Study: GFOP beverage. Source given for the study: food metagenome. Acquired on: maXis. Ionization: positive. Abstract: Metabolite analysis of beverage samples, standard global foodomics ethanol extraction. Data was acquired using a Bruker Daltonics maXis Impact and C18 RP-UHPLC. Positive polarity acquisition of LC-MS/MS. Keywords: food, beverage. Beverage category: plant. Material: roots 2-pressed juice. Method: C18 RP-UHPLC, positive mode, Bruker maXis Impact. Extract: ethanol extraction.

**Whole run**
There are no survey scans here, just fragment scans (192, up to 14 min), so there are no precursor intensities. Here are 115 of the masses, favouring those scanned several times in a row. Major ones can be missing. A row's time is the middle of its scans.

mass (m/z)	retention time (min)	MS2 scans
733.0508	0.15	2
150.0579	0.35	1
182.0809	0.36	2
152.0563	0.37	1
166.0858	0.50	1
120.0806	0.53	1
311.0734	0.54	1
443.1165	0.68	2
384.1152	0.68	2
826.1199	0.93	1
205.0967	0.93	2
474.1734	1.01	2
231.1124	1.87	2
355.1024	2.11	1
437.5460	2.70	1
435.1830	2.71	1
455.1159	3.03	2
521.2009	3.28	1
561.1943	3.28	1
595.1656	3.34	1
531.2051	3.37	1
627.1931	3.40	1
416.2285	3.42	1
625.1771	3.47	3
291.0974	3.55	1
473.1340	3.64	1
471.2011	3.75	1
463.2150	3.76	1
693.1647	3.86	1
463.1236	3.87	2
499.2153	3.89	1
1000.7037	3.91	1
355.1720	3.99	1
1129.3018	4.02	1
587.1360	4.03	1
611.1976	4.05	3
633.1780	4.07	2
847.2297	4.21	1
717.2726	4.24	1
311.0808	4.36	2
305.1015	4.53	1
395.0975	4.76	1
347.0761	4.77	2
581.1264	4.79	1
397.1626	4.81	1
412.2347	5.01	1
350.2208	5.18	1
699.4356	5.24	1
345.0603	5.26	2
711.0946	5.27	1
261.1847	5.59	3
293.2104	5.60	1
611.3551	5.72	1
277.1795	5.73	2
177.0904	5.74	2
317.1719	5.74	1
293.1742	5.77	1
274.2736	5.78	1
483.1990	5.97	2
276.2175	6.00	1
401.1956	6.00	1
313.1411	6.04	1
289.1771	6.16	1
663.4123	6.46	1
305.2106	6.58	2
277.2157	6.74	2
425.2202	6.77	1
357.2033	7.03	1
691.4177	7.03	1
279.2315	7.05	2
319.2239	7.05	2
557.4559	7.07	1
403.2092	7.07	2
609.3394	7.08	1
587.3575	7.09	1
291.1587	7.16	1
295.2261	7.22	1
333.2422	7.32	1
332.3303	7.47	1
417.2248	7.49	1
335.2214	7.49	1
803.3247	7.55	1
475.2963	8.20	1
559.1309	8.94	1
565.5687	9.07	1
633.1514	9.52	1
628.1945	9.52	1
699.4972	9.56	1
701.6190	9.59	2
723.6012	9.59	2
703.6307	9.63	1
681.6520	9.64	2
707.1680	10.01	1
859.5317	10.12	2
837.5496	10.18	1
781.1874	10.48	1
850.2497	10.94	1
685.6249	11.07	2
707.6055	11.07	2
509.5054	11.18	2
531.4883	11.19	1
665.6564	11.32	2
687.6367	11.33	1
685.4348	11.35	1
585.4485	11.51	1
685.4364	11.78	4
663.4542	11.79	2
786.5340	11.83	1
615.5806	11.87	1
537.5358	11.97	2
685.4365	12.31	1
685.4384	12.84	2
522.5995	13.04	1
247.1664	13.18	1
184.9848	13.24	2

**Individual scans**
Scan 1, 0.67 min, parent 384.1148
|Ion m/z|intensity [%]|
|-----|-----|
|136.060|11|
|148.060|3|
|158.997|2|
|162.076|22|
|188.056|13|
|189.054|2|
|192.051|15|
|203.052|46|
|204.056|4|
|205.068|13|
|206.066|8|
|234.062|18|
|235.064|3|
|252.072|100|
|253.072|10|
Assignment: [M+H]+ of C14H17N5O8. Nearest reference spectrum S-N6-succinyladenosine, O=C(O)CC(Nc1ncnc2c1ncn2C1OC(CO)C(O)C1O)C(=O)O; the fit is partial, so an isomer is as likely. Belongs to Nucleosides, nucleotides, and analogues > Purine nucleosides.
Peak formulas, by exact mass:
- 253.072 = C13H9N4O2+
- 252.072 = C9H10N5O4+ loss of C5H8O4
- 234.062 = C9H8N5O3+ loss of C5H10O5
- 148.060 = C5H10NO4+
- 136.060 = C4H10NO4+

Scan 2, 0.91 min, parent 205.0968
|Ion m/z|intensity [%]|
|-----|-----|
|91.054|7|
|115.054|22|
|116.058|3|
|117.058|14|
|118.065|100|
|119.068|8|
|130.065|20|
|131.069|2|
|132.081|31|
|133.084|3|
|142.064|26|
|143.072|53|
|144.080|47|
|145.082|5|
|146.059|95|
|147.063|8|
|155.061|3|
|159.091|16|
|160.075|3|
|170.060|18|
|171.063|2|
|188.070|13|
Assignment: Level 2: Tryptophan | C11H12N2O2 | [M+H]+ | NC(Cc1c[nH]c2ccccc12)C(=O)O. (Organoheterocyclic compounds / Indoles and derivatives).
Peak formulas, by exact mass:
- 188.070 = C11H10NO2+ loss of NH3
- 170.060 = C11H8NO+ loss of H2O + NH3
- 159.091 = C10H11N2+ tryptophan immonium
- 146.059 = C9H8NO+ loss of C2H5NO
- 144.080 = C10H10N+ loss of CH3NO2
- 143.072 = C10H9N+•
- 142.064 = C10H8N+ loss of CH5NO2
- 132.081 = C9H10N+ (piece *Cc1c[nH]c2ccccc12)
- 130.065 = C9H8N+ indolylmethyl (quinolinium)
- 118.065 = C8H8N+ (piece *c1c[nH]c2ccccc12)
- 115.054 = C9H7+ loss of C2H6N2O2
- 91.054 = C7H7+ loss of C4H6N2O2

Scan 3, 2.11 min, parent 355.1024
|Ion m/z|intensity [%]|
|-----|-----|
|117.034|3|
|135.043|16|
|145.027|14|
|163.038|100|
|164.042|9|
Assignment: Neutral formula C16H18O9 ([M+H]+); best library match Chlorogenic Acid, SMILES O=C(C=Cc1ccc(O)c(O)c1)OC1CC(O)(C(=O)O)CC(O)C1O. Alternative with the same formula: Cryptochlorogenic acid (O=C(C=Cc1ccc(O)c(O)c1)OC1C(O)CC(O)(C(=O)O)CC1O). Class: Organic oxygen compounds > Organooxygen compounds.
Peak formulas, by exact mass:
- 163.038 = C9H7O3+ loss of C7H12O6
- 145.027 = C9H5O2+
- 135.043 = C8H7O2+
- 117.034 = C8H5O+

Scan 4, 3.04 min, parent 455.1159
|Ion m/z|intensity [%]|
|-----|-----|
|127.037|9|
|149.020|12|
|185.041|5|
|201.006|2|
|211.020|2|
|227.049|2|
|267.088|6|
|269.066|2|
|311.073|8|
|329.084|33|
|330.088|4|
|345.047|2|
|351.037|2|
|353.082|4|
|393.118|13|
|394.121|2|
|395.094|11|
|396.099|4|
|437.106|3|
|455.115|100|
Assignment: C18H24O12, seen as [M+Na]+. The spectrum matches Licoagroside B, Cc1occc(=O)c1OC1OC(COC(=O)CC(C)(O)CC(=O)O)C(O)C(O)C1O (MSI level 2). A positional isomer or stereoisomer could give the same spectrum. (Lipids and lipid-like molecules / Saccharolipids).
Peak formulas, by exact mass:
- 455.115 = precursor
- 395.094 = C16H20NaO10+ loss of C2H4O2
- 353.082 = C14H18NaO9+ loss of C4H6O3
- 329.084 = C12H18NaO9+ loss of C6H6O3
- 311.073 = C12H16NaO8+ loss of C6H8O4
- 269.066 = C12H13O7+ loss of C6H11NaO5
- 185.041 = C6H10NaO5+
- 149.020 = C6H6NaO3+

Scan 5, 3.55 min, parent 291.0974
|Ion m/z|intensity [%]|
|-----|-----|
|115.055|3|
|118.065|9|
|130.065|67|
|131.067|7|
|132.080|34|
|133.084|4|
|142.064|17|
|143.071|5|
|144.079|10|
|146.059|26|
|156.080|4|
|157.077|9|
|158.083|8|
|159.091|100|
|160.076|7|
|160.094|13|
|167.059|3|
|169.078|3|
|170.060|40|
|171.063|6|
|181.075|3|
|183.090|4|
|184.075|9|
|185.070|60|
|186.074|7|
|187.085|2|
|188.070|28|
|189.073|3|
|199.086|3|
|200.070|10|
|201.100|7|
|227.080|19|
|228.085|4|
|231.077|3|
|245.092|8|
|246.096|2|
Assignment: Tentatively Malonyltryptophan, O=C(O)CC(=O)NC(Cc1c[nH]c2ccccc12)C(=O)O (C14H14N2O5, [M+H]+). Estimated probability 0.66. Class: Carboxylic acids and derivatives.
Peak formulas, by exact mass:
- 245.092 = C13H13N2O3+ loss of CH2O2
- 227.080 = C13H11N2O2+ loss of CH2O2 + H2O
- 200.070 = C12H10NO2+ loss of C2H5NO3
- 188.070 = C11H10NO2+ loss of C3H5NO3
- 185.070 = C11H9N2O+ loss of C3H6O4
- 184.075 = C12H10NO+ loss of C2H5NO4
- 170.060 = C11H8NO+ loss of C3H7NO4
- 160.076 = C10H10NO+ loss of C4H5NO4
- 159.091 = C10H11N2+ loss of C4H4O5
- 156.080 = C11H10N+ loss of C3H5NO5
- 146.059 = C9H8NO+ loss of C5H7NO4
- 142.064 = C10H8N+ loss of C4H7NO5
- 132.080 = C9H10N+ loss of C5H5NO5
- 130.065 = C9H8N+ loss of C5H7NO5
- 118.065 = C8H8N+ loss of C6H7NO5
Chance of each structure for C14H14N2O5 [M+H]+:
- Malonyltryptophan, O=C(O)CC(=O)NC(Cc1c[nH]c2ccccc12)C(=O)O: 66%
- other: 34%

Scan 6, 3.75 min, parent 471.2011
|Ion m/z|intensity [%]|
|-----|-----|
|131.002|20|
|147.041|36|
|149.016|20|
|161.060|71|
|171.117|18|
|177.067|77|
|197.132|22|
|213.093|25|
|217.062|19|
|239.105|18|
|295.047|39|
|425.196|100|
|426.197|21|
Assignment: [M+H]+ of C26H30O8, probably Limonin, CC1(C)OC2CC(=O)OCC23C1CC(=O)C1(C)C3CCC2(C)C(c3ccoc3)OC(=O)C3OC321.

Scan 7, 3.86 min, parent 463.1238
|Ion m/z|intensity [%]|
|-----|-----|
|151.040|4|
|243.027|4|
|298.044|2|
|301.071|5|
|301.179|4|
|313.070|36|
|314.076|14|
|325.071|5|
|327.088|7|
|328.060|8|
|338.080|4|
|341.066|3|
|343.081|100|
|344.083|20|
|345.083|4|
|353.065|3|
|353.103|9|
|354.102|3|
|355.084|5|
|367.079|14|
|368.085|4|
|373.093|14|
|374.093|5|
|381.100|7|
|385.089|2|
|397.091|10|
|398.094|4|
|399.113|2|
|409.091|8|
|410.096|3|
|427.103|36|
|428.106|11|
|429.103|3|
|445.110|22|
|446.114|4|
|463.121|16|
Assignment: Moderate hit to Scoparin, COc1cc(-c2cc(=O)c3c(O)cc(O)c(C4OC(CO)C(O)C(O)C4O)c3o2)ccc1O; C22H22O11 as [M+H]+. The formula is firmer than the structure. The spectrum does not separate it from Isoscoparin (COc1cc(-c2cc(=O)c3c(O)c(C4OC(CO)C(O)C(O)C4O)c(O)cc3o2)ccc1O). (Phenylpropanoids and polyketides / Flavonoids).
Peak formulas, by exact mass:
- 463.121 = precursor
- 427.103 = C22H19O9+ loss of 2 H2O
- 409.091 = C22H17O8+ loss of 3 H2O
- 397.091 = C21H17O8+
- 367.079 = C20H15O7+
- 353.103 = C20H17O6+ loss of C2H6O5
- 343.081 = C18H15O7+ loss of C4H8O4
- 325.071 = C18H13O6+ loss of C4H10O5
- 313.070 = C17H13O6+ loss of C5H10O5

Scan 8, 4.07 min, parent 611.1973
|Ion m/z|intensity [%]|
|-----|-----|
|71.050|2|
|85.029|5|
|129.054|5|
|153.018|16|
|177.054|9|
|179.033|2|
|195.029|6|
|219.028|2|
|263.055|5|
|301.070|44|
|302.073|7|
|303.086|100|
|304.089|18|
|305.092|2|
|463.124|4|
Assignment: C28H34O15, seen as [M+H]+. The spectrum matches Hesperidin, COc1ccc(C2CC(=O)c3c(O)cc(OC4OC(COC5OC(C)C(O)C(O)C5O)C(O)C(O)C4O)cc3O2)cc1O (MSI level 2). The spectrum does not separate it from Neohesperidin (COc1ccc(C2CC(=O)c3c(O)cc(OC4OC(CO)C(O)C(O)C4OC4OC(C)C(O)C(O)C4O)cc3O2)cc1O). (Phenylpropanoids and polyketides > Flavonoids).
Peak formulas, by exact mass:
- 303.086 = C16H15O6+
- 301.070 = C16H13O6+
- 263.055 = C13H11O6+
- 219.028 = C11H7O5+
- 195.029 = C9H7O5+
- 179.033 = C9H7O4+
- 177.054 = C10H9O3+
- 153.018 = C7H5O4+
- 129.054 = C6H9O3+
- 85.029 = C4H5O2+

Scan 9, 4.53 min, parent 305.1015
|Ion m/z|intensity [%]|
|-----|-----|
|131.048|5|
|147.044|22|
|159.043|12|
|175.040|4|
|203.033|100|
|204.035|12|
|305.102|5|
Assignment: [M+H]+, C16H16O6, CC(C)(O)C(O)COc1c2ccoc2cc2oc(=O)ccc12, Oxypeucedanin [level 2]. Compound class: Phenylpropanoids and polyketides / Coumarins and derivatives.
Peak formulas, by exact mass:
- 305.102 = precursor
- 203.033 = C11H7O4+ (piece *Oc1c2ccoc2cc2oc(=O)ccc12)
- 159.043 = C10H7O2+ loss of C6H10O4
- 147.044 = C9H7O2+ loss of C7H10O4
- 131.048 = C9H7O+ loss of C7H10O5

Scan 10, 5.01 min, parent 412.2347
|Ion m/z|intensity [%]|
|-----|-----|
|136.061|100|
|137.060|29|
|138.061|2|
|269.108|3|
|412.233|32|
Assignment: Tentatively CCCCCC(CC(=O)CCc1ccc(O)c(OC)c1)n1cnc2c(N)ncnc21 (C22H29N5O3, [M+H]+). Estimated probability 0.65. Class: Imidazopyrimidines.
Peak formulas, by exact mass:
- 412.233 = precursor
- 137.060 = C8H9O2+
- 136.061 = C5H6N5+
Chance of each structure for C22H29N5O3 [M+H]+:
- CCCCCC(CC(=O)CCc1ccc(O)c(OC)c1)n1cnc2c(N)ncnc21: 65%
- other: 35%

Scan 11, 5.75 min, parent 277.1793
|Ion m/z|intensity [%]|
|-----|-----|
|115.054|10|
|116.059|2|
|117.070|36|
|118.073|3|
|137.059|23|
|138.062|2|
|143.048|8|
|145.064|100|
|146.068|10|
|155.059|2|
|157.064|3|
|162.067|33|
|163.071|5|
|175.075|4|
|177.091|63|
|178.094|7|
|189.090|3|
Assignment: Level 2: 6-Gingerol | C17H26O4 | [M+H-H2O]+ | CCCCCC(O)CC(=O)CCc1ccc(O)c(OC)c1 A positional isomer or stereoisomer could give the same spectrum. Compound class: Benzenoids > Phenols.
Peak formulas, by exact mass:
- 189.090 = C12H13O2+ loss of C5H12O
- 177.091 = C11H13O2+ loss of C6H12O
- 175.075 = C11H11O2+ loss of C6H14O
- 162.067 = C10H10O2+•
- 145.064 = C10H9O+ loss of C7H16O2
- 143.048 = C10H7O+
- 137.059 = C8H9O2+ loss of C9H16O
- 117.070 = C9H9+ loss of C8H16O3
- 115.054 = C9H7+ loss of C8H18O3

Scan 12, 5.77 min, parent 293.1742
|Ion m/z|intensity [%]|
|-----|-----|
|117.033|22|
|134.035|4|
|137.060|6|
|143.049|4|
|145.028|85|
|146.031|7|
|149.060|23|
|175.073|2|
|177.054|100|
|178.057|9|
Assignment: [M+H]+ of C17H24O4, probably 5-hydroxy-1-(4-hydroxy-3-methoxyphenyl)dec-1-en-3-one, CCCCCC(O)CC(=O)C=Cc1ccc(O)c(OC)c1. Estimated probability 0.71. Class: Cinnamic acids and derivatives.
Peak formulas, by exact mass:
- 177.054 = C10H9O3+ feruloyl acylium
- 149.060 = C9H9O2+ (piece *C=Cc1ccc(O)c(OC)c1)
- 145.028 = C9H5O2+
- 137.060 = C8H9O2+ loss of C9H16O2
- 117.033 = C8H5O+ loss of C9H20O3
Chance of each structure for C17H24O4 [M+H]+:
- 5-hydroxy-1-(4-hydroxy-3-methoxyphenyl)dec-1-en-3-one, CCCCCC(O)CC(=O)C=Cc1ccc(O)c(OC)c1: 71%
- other: 29%

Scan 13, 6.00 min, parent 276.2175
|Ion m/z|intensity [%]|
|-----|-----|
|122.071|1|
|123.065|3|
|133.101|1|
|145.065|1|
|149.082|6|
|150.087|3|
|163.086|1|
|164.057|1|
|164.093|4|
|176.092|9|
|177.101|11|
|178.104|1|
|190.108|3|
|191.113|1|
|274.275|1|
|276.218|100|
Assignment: Level 2: Ametoctradin | C15H25N5 | [M+H]+ | CCCCCCCCc1c(CC)nc2ncnn2c1N No standard was run, so an isomer is possible. Class: Organoheterocyclic compounds / Triazolopyrimidines.
Peak formulas, by exact mass:
- 276.218 = precursor
- 190.108 = C9H12N5+ (piece *CCc1c(CC)nc2ncnn2c1N)
- 177.101 = C8H11N5+•
- 176.092 = C8H10N5+ (piece *Cc1c(CC)nc2ncnn2c1N)
- 164.093 = C7H10N5+ (piece *c1c(CC)nc2ncnn2c1N)
- 149.082 = C7H9N4+ loss of C8H17N
- 122.071 = C6H8N3+ loss of C9H18N2

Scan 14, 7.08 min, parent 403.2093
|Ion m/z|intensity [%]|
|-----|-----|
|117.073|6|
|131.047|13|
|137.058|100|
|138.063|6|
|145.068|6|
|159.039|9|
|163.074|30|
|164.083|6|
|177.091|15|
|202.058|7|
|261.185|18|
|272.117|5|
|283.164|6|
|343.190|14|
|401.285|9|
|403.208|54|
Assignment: Likely Diacetoxy-6-gingerdiol, CCCCCC(CC(CCc1ccc(O)c(OC)c1)OC(C)=O)OC(C)=O or a close isomer (C21H32O6, [M+Na]+). Estimated probability 0.76. Class: Fatty Acyls.
Peak formulas, by exact mass:
- 403.208 = precursor
- 343.190 = C21H27O4+
- 261.185 = C17H25O2+ loss of C4H7NaO4
- 177.091 = C11H13O2+
- 163.074 = C10H11O2+
- 137.058 = C8H9O2+
- 131.047 = C7H8NaO+

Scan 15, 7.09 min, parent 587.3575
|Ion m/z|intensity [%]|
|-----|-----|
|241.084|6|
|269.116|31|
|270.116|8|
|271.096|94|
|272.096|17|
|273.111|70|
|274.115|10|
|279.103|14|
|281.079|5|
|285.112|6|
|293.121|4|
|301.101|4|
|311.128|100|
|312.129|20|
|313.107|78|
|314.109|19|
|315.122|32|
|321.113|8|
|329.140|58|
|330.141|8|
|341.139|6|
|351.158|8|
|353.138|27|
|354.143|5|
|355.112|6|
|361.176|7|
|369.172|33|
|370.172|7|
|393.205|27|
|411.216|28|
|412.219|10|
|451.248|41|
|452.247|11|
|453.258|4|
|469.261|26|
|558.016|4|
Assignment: Tentatively CCCCCC(O)CC(=O)CCc1cc(OC)c(O)c(-c2cc(CCC(=O)CC(O)CCCCC)cc(OC)c2O)c1 (C34H50O8, [M+H]+). Estimated probability 0.56.
Peak formulas, by exact mass:
- 411.216 = C25H31O5+ loss of C9H20O3
- 341.139 = C20H21O5+
- 321.113 = C20H17O4+
- 315.122 = C18H19O5+
- 313.107 = C18H17O5+
- 311.128 = C19H19O4+
- 301.101 = C24H13+
- 293.121 = C12H21O8+
- 285.112 = C17H17O4+
- 281.079 = C17H13O4+
- 273.111 = C16H17O4+
- 271.096 = C16H15O4+
- 269.116 = C17H17O3+
- 241.084 = C15H13O3+
Chance of each structure for C34H50O8 [M+H]+:
- CCCCCC(O)CC(=O)CCc1cc(OC)c(O)c(-c2cc(CCC(=O)CC(O)CCCCC)cc(OC)c2O)c1: 56%
- CCCCCC(O)CC(=O)CCc1cc(OC)c(O)cc1-c1cc(O)c(OC)cc1CCC(=O)CC(O)CCCCC: 10%
- other: 34%

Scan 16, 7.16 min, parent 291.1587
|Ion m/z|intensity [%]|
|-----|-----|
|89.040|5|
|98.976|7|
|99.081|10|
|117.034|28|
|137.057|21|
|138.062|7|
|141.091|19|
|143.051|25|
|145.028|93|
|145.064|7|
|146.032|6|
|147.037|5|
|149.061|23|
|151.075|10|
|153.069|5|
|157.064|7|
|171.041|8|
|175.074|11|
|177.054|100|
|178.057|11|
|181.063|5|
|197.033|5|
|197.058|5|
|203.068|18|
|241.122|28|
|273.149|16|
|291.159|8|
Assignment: [M+H]+ of C17H22O4, probably 1-Dehydro-[6]-gingerdione, CCCCCC(O)=CC(=O)C=Cc1ccc(O)c(OC)c1. Estimated probability 0.73.
Peak formulas, by exact mass:
- 291.159 = precursor
- 241.122 = C16H17O2+
- 177.054 = C10H9O3+ feruloyl acylium
- 175.074 = C11H11O2+ loss of C6H12O2
- 157.064 = C11H9O+ loss of C6H14O3
- 153.069 = C12H9+
- 151.075 = C9H11O2+ (piece *C=Cc1ccc(O)c(OC)c1)
- 145.064 = C10H9O+ loss of C7H14O3
- 145.028 = C9H5O2+ loss of C8H18O2
- 141.091 = C8H13O2+ (piece *C(=O)C=C(O)CCCCC)
- 117.034 = C8H5O+ loss of C9H18O3
Chance of each structure for C17H22O4 [M+H]+:
- 1-Dehydro-[6]-gingerdione, CCCCCC(O)=CC(=O)C=Cc1ccc(O)c(OC)c1: 73%
- other: 27%

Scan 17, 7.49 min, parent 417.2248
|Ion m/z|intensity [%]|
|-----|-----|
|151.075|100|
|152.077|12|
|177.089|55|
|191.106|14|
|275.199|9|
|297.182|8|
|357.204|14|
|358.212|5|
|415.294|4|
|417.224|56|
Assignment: Likely CCCCCC(CC(CCc1ccc(OC)c(OC)c1)OC(C)=O)OC(C)=O or a close isomer (C22H34O6, [M+Na]+). Estimated probability 0.73. Class: Fatty Acyls.
Peak formulas, by exact mass:
- 417.224 = precursor
- 297.182 = C18H26NaO2+ loss of C4H8O4
- 191.106 = C12H15O2+
- 151.075 = C9H11O2+

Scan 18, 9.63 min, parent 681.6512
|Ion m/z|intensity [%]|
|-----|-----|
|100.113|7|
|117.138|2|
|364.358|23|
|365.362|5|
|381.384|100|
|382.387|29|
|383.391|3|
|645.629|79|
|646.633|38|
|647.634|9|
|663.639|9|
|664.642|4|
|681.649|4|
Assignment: Tentatively CCCCCCC(O)CCCCCCCCCCC(=O)NCCCCCCNC(=O)CCCCCCCCCCC(O)CCCCCC or a related isomer (C42H84N2O4, [M+H]+). Estimated probability 0.51. Class: Fatty Acyls.
Peak formulas, by exact mass:
- 681.649 = precursor
- 663.639 = C42H83N2O3+ loss of H2O
- 645.629 = C42H81N2O2+ loss of 2 H2O
- 381.384 = C24H49N2O+
- 364.358 = C24H46NO+
- 100.113 = C6H14N+

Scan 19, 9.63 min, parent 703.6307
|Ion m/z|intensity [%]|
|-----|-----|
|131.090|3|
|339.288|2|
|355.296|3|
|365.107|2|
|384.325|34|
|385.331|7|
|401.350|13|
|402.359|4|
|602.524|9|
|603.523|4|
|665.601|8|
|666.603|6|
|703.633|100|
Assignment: Appears at about the same time as scan 18, and the two masses fit one molecule, C42H84N2O4, as [M+H]+ there and [M+Na]+ here. From this scan alone: Tentatively CCCCCCCCC=CCCCCCCCC(=O)OCC(CN1CCN(C)CC1)OC(=O)CCCCCCCC=CCCCCCCCC or a related isomer (C44H82N2O4, [M+H]+). A better scan would help confirm this. Estimated probability 0.57.
Peak formulas, by exact mass:
- 703.633 = precursor
- 666.603 = C44H78N2O2+•
- 603.523 = C38H69NO4+•
- 602.524 = C39H70O4+•
- 402.359 = C26H46N2O+•
- 384.325 = C26H42NO+
- 355.296 = C20H39N2O3+
- 339.288 = C21H39O3+

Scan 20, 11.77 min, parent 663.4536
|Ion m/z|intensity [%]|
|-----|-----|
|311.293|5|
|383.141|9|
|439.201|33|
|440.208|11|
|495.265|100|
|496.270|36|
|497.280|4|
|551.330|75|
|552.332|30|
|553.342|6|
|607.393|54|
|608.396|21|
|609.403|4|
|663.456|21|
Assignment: [M+H]+, C42H63O4P, CC(C)(C)c1ccc(OP(=O)(Oc2ccc(C(C)(C)C)cc2C(C)(C)C)Oc2ccc(C(C)(C)C)cc2C(C)(C)C)c(C(C)(C)C)c1, Tris(2,4-di-tert-butylphenyl)phosphate [level 2]. Compound class: Organic phosphoric acids and derivatives.
Peak formulas, by exact mass:
- 663.456 = precursor
- 609.403 = C38H58O4P+ loss of C4H6
- 607.393 = C38H56O4P+ loss of C4H8
- 551.330 = C34H48O4P+ loss of C8H16
- 495.265 = C30H40O4P+ loss of C12H24
- 440.208 = C26H33O4P+•
- 439.201 = C26H32O4P+
- 383.141 = C22H24O4P+

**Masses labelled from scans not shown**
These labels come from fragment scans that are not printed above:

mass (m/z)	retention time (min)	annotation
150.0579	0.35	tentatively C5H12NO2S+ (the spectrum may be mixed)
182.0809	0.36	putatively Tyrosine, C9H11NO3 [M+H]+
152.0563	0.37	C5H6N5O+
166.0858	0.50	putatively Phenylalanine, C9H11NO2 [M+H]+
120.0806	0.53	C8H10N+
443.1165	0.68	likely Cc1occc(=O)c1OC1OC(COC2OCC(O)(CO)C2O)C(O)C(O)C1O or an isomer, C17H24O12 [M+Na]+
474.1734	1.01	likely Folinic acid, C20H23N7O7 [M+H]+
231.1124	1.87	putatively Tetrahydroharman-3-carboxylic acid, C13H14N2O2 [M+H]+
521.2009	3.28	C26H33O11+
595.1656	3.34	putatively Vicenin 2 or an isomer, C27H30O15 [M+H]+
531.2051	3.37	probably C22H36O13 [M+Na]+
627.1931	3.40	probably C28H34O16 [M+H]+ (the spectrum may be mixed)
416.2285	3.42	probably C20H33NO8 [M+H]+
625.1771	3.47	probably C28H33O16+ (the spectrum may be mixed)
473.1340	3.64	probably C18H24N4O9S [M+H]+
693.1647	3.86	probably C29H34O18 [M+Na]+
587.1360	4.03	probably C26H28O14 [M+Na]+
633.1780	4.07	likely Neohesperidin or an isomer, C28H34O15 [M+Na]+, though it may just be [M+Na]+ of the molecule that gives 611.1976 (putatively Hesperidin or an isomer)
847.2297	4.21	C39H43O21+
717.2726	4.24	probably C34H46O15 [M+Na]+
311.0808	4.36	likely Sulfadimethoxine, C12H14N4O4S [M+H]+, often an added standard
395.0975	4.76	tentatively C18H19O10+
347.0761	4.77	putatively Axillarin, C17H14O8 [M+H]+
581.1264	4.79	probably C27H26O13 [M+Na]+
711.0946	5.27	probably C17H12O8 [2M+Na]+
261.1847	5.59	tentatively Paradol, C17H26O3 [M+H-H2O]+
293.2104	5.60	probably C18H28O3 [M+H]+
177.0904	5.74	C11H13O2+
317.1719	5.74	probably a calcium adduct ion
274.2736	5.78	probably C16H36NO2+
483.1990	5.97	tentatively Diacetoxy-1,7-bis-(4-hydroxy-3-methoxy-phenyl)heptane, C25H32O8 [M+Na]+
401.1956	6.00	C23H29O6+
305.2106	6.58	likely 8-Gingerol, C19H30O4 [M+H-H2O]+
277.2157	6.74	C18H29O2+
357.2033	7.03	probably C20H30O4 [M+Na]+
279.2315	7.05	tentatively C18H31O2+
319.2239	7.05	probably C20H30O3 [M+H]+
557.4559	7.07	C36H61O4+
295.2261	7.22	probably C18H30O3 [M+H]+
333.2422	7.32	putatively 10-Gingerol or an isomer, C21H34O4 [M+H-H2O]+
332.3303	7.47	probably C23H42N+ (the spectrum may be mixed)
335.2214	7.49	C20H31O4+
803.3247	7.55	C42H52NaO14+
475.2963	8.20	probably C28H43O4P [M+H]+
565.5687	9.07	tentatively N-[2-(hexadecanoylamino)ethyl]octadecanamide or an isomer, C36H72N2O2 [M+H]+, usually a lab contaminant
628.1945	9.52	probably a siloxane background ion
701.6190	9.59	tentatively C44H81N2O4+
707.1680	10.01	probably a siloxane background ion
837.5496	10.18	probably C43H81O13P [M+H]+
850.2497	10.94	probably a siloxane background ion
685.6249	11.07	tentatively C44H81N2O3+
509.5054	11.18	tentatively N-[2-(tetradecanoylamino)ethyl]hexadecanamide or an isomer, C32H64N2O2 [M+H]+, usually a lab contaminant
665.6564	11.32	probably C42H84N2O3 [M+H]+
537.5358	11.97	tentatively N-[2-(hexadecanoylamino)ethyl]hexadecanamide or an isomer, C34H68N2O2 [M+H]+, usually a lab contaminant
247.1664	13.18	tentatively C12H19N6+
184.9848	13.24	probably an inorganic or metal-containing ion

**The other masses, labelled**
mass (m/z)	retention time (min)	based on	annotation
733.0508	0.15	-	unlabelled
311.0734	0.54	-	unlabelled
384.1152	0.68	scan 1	tentatively S-N6-succinyladenosine or an isomer, C14H17N5O8 [M+H]+
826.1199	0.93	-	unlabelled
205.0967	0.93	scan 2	putatively Tryptophan, C11H12N2O2 [M+H]+
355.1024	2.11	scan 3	putatively Chlorogenic Acid or an isomer, C16H18O9 [M+H]+
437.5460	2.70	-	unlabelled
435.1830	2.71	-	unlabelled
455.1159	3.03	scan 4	putatively Licoagroside B or an isomer, C18H24O12 [M+Na]+
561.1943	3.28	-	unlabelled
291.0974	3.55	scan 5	tentatively Malonyltryptophan, C14H14N2O5 [M+H]+
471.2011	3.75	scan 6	likely Limonin, C26H30O8 [M+H]+
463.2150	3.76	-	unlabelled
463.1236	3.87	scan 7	tentatively Scoparin or an isomer, C22H22O11 [M+H]+
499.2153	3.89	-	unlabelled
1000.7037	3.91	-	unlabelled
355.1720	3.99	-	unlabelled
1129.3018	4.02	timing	probably [2M+H]+ of the molecule that gives 587.1360 (C26H28O14)
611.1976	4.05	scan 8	putatively Hesperidin or an isomer, C28H34O15 [M+H]+
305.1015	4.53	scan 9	putatively Oxypeucedanin, C16H16O6 [M+H]+
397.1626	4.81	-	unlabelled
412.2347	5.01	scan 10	tentatively CCCCCC(CC(=O)CCc1ccc(O)c(OC)c1)n1cnc2c(N)ncnc21, C22H29N5O3 [M+H]+
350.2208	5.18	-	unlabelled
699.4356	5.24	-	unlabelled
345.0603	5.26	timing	probably [M+H]+ of the molecule that gives 711.0946 (C17H12O8)
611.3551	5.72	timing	probably [2M+Na]+ of the molecule that gives 277.1795 (putatively 6-Gingerol)
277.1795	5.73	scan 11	putatively 6-Gingerol, C17H26O4 [M+H-H2O]+
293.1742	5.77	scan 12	likely 5-hydroxy-1-(4-hydroxy-3-methoxyphenyl)dec-1-en-3-one, C17H24O4 [M+H]+
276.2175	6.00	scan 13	putatively Ametoctradin, C15H25N5 [M+H]+
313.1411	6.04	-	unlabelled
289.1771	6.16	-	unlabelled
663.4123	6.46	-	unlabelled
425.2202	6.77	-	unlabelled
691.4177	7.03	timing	probably [2M+Na]+ of the molecule that gives 357.2033 (C20H30O4)
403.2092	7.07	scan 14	likely Diacetoxy-6-gingerdiol or an isomer, C21H32O6 [M+Na]+
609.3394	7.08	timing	probably [M+Na]+ of the molecule that gives 587.3575 (C34H50O8)
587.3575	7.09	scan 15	tentatively CCCCCC(O)CC(=O)CCc1cc(OC)c(O)c(-c2cc(CCC(=O)CC(O)CCCCC)cc(OC)c2O)c1, C34H50O8 [M+H]+
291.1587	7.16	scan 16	likely 1-Dehydro-[6]-gingerdione, C17H22O4 [M+H]+
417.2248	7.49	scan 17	likely CCCCCC(CC(CCc1ccc(OC)c(OC)c1)OC(C)=O)OC(C)=O or an isomer, C22H34O6 [M+Na]+
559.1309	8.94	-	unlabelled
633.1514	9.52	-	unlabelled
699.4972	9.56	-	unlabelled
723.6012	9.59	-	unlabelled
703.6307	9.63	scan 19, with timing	tentatively CCCCCCCCC=CCCCCCCCC(=O)OCC(CN1CCN(C)CC1)OC(=O)CCCCCCCC=CCCCCCCCC or an isomer, C44H82N2O4 [M+H]+, though it may just be [M+Na]+ of the molecule that gives 681.6520 (C42H84N2O4), usually a lab contaminant
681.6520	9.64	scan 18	tentatively CCCCCCC(O)CCCCCCCCCCC(=O)NCCCCCCNC(=O)CCCCCCCCCCC(O)CCCCCC or an isomer, C42H84N2O4 [M+H]+, usually a lab contaminant
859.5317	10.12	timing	probably [M+Na]+ of the molecule that gives 837.5496 (C43H81O13P)
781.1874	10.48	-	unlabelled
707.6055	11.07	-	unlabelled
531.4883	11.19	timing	probably [M+Na]+ of the molecule that gives 509.5054 (C32H64N2O2), usually a lab contaminant
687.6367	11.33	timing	probably [M+Na]+ of the molecule that gives 665.6564 (C42H84N2O3)
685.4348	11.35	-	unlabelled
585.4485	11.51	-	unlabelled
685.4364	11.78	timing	probably [M+Na]+ of the molecule that gives 663.4542 (putatively Tris(2,4-di-tert-butylphenyl)phosphate), usually a lab contaminant
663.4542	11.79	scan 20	putatively Tris(2,4-di-tert-butylphenyl)phosphate, C42H63O4P [M+H]+, usually a lab contaminant
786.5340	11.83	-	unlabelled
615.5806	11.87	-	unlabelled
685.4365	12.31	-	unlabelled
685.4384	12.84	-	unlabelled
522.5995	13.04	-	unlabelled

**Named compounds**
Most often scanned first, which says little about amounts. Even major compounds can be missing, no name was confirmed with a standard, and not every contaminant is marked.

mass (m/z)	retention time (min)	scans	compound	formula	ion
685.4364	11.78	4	putatively Tris(2,4-di-tert-butylphenyl)phosphate, usually a lab contaminant	C42H63O4P	probably [M+Na]+
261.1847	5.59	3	tentatively Paradol	C17H26O3	[M+H-H2O]+
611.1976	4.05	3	putatively Hesperidin or an isomer	C28H34O15	[M+H]+
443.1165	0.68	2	likely Cc1occc(=O)c1OC1OC(COC2OCC(O)(CO)C2O)C(O)C(O)C1O or an isomer	C17H24O12	[M+Na]+
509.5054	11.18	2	tentatively N-[2-(tetradecanoylamino)ethyl]hexadecanamide or an isomer, usually a lab contaminant	C32H64N2O2	[M+H]+
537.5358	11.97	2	tentatively N-[2-(hexadecanoylamino)ethyl]hexadecanamide or an isomer, usually a lab contaminant	C34H68N2O2	[M+H]+
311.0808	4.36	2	likely Sulfadimethoxine, often an added standard	C12H14N4O4S	[M+H]+
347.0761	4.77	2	putatively Axillarin	C17H14O8	[M+H]+
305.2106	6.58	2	likely 8-Gingerol	C19H30O4	[M+H-H2O]+
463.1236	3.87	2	tentatively Scoparin or an isomer	C22H22O11	[M+H]+
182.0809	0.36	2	putatively Tyrosine	C9H11NO3	[M+H]+
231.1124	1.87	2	putatively Tetrahydroharman-3-carboxylic acid	C13H14N2O2	[M+H]+
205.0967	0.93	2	putatively Tryptophan	C11H12N2O2	[M+H]+
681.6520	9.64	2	tentatively CCCCCCC(O)CCCCCCCCCCC(=O)NCCCCCCNC(=O)CCCCCCCCCCC(O)CCCCCC or an isomer, usually a lab contaminant	C42H84N2O4	[M+H]+
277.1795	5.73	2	putatively 6-Gingerol	C17H26O4	[M+H-H2O]+
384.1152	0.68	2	tentatively S-N6-succinyladenosine or an isomer	C14H17N5O8	[M+H]+
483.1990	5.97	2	tentatively Diacetoxy-1,7-bis-(4-hydroxy-3-methoxy-phenyl)heptane	C25H32O8	[M+Na]+
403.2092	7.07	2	likely Diacetoxy-6-gingerdiol or an isomer	C21H32O6	[M+Na]+
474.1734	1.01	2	likely Folinic acid	C20H23N7O7	[M+H]+
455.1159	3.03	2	putatively Licoagroside B or an isomer	C18H24O12	[M+Na]+
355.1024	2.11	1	putatively Chlorogenic Acid or an isomer	C16H18O9	[M+H]+
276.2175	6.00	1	putatively Ametoctradin	C15H25N5	[M+H]+
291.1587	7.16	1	likely 1-Dehydro-[6]-gingerdione	C17H22O4	[M+H]+
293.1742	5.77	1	likely 5-hydroxy-1-(4-hydroxy-3-methoxyphenyl)dec-1-en-3-one	C17H24O4	[M+H]+
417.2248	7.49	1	likely CCCCCC(CC(CCc1ccc(OC)c(OC)c1)OC(C)=O)OC(C)=O or an isomer	C22H34O6	[M+Na]+
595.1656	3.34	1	putatively Vicenin 2 or an isomer	C27H30O15	[M+H]+
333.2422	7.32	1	putatively 10-Gingerol or an isomer	C21H34O4	[M+H-H2O]+
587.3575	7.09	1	tentatively CCCCCC(O)CC(=O)CCc1cc(OC)c(O)c(-c2cc(CCC(=O)CC(O)CCCCC)cc(OC)c2O)c1	C34H50O8	[M+H]+
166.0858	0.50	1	putatively Phenylalanine	C9H11NO2	[M+H]+
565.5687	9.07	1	tentatively N-[2-(hexadecanoylamino)ethyl]octadecanamide or an isomer, usually a lab contaminant	C36H72N2O2	[M+H]+
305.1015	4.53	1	putatively Oxypeucedanin	C16H16O6	[M+H]+
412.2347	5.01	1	tentatively CCCCCC(CC(=O)CCc1ccc(O)c(OC)c1)n1cnc2c(N)ncnc21	C22H29N5O3	[M+H]+
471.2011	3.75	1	likely Limonin	C26H30O8	[M+H]+
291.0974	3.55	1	tentatively Malonyltryptophan	C14H14N2O5	[M+H]+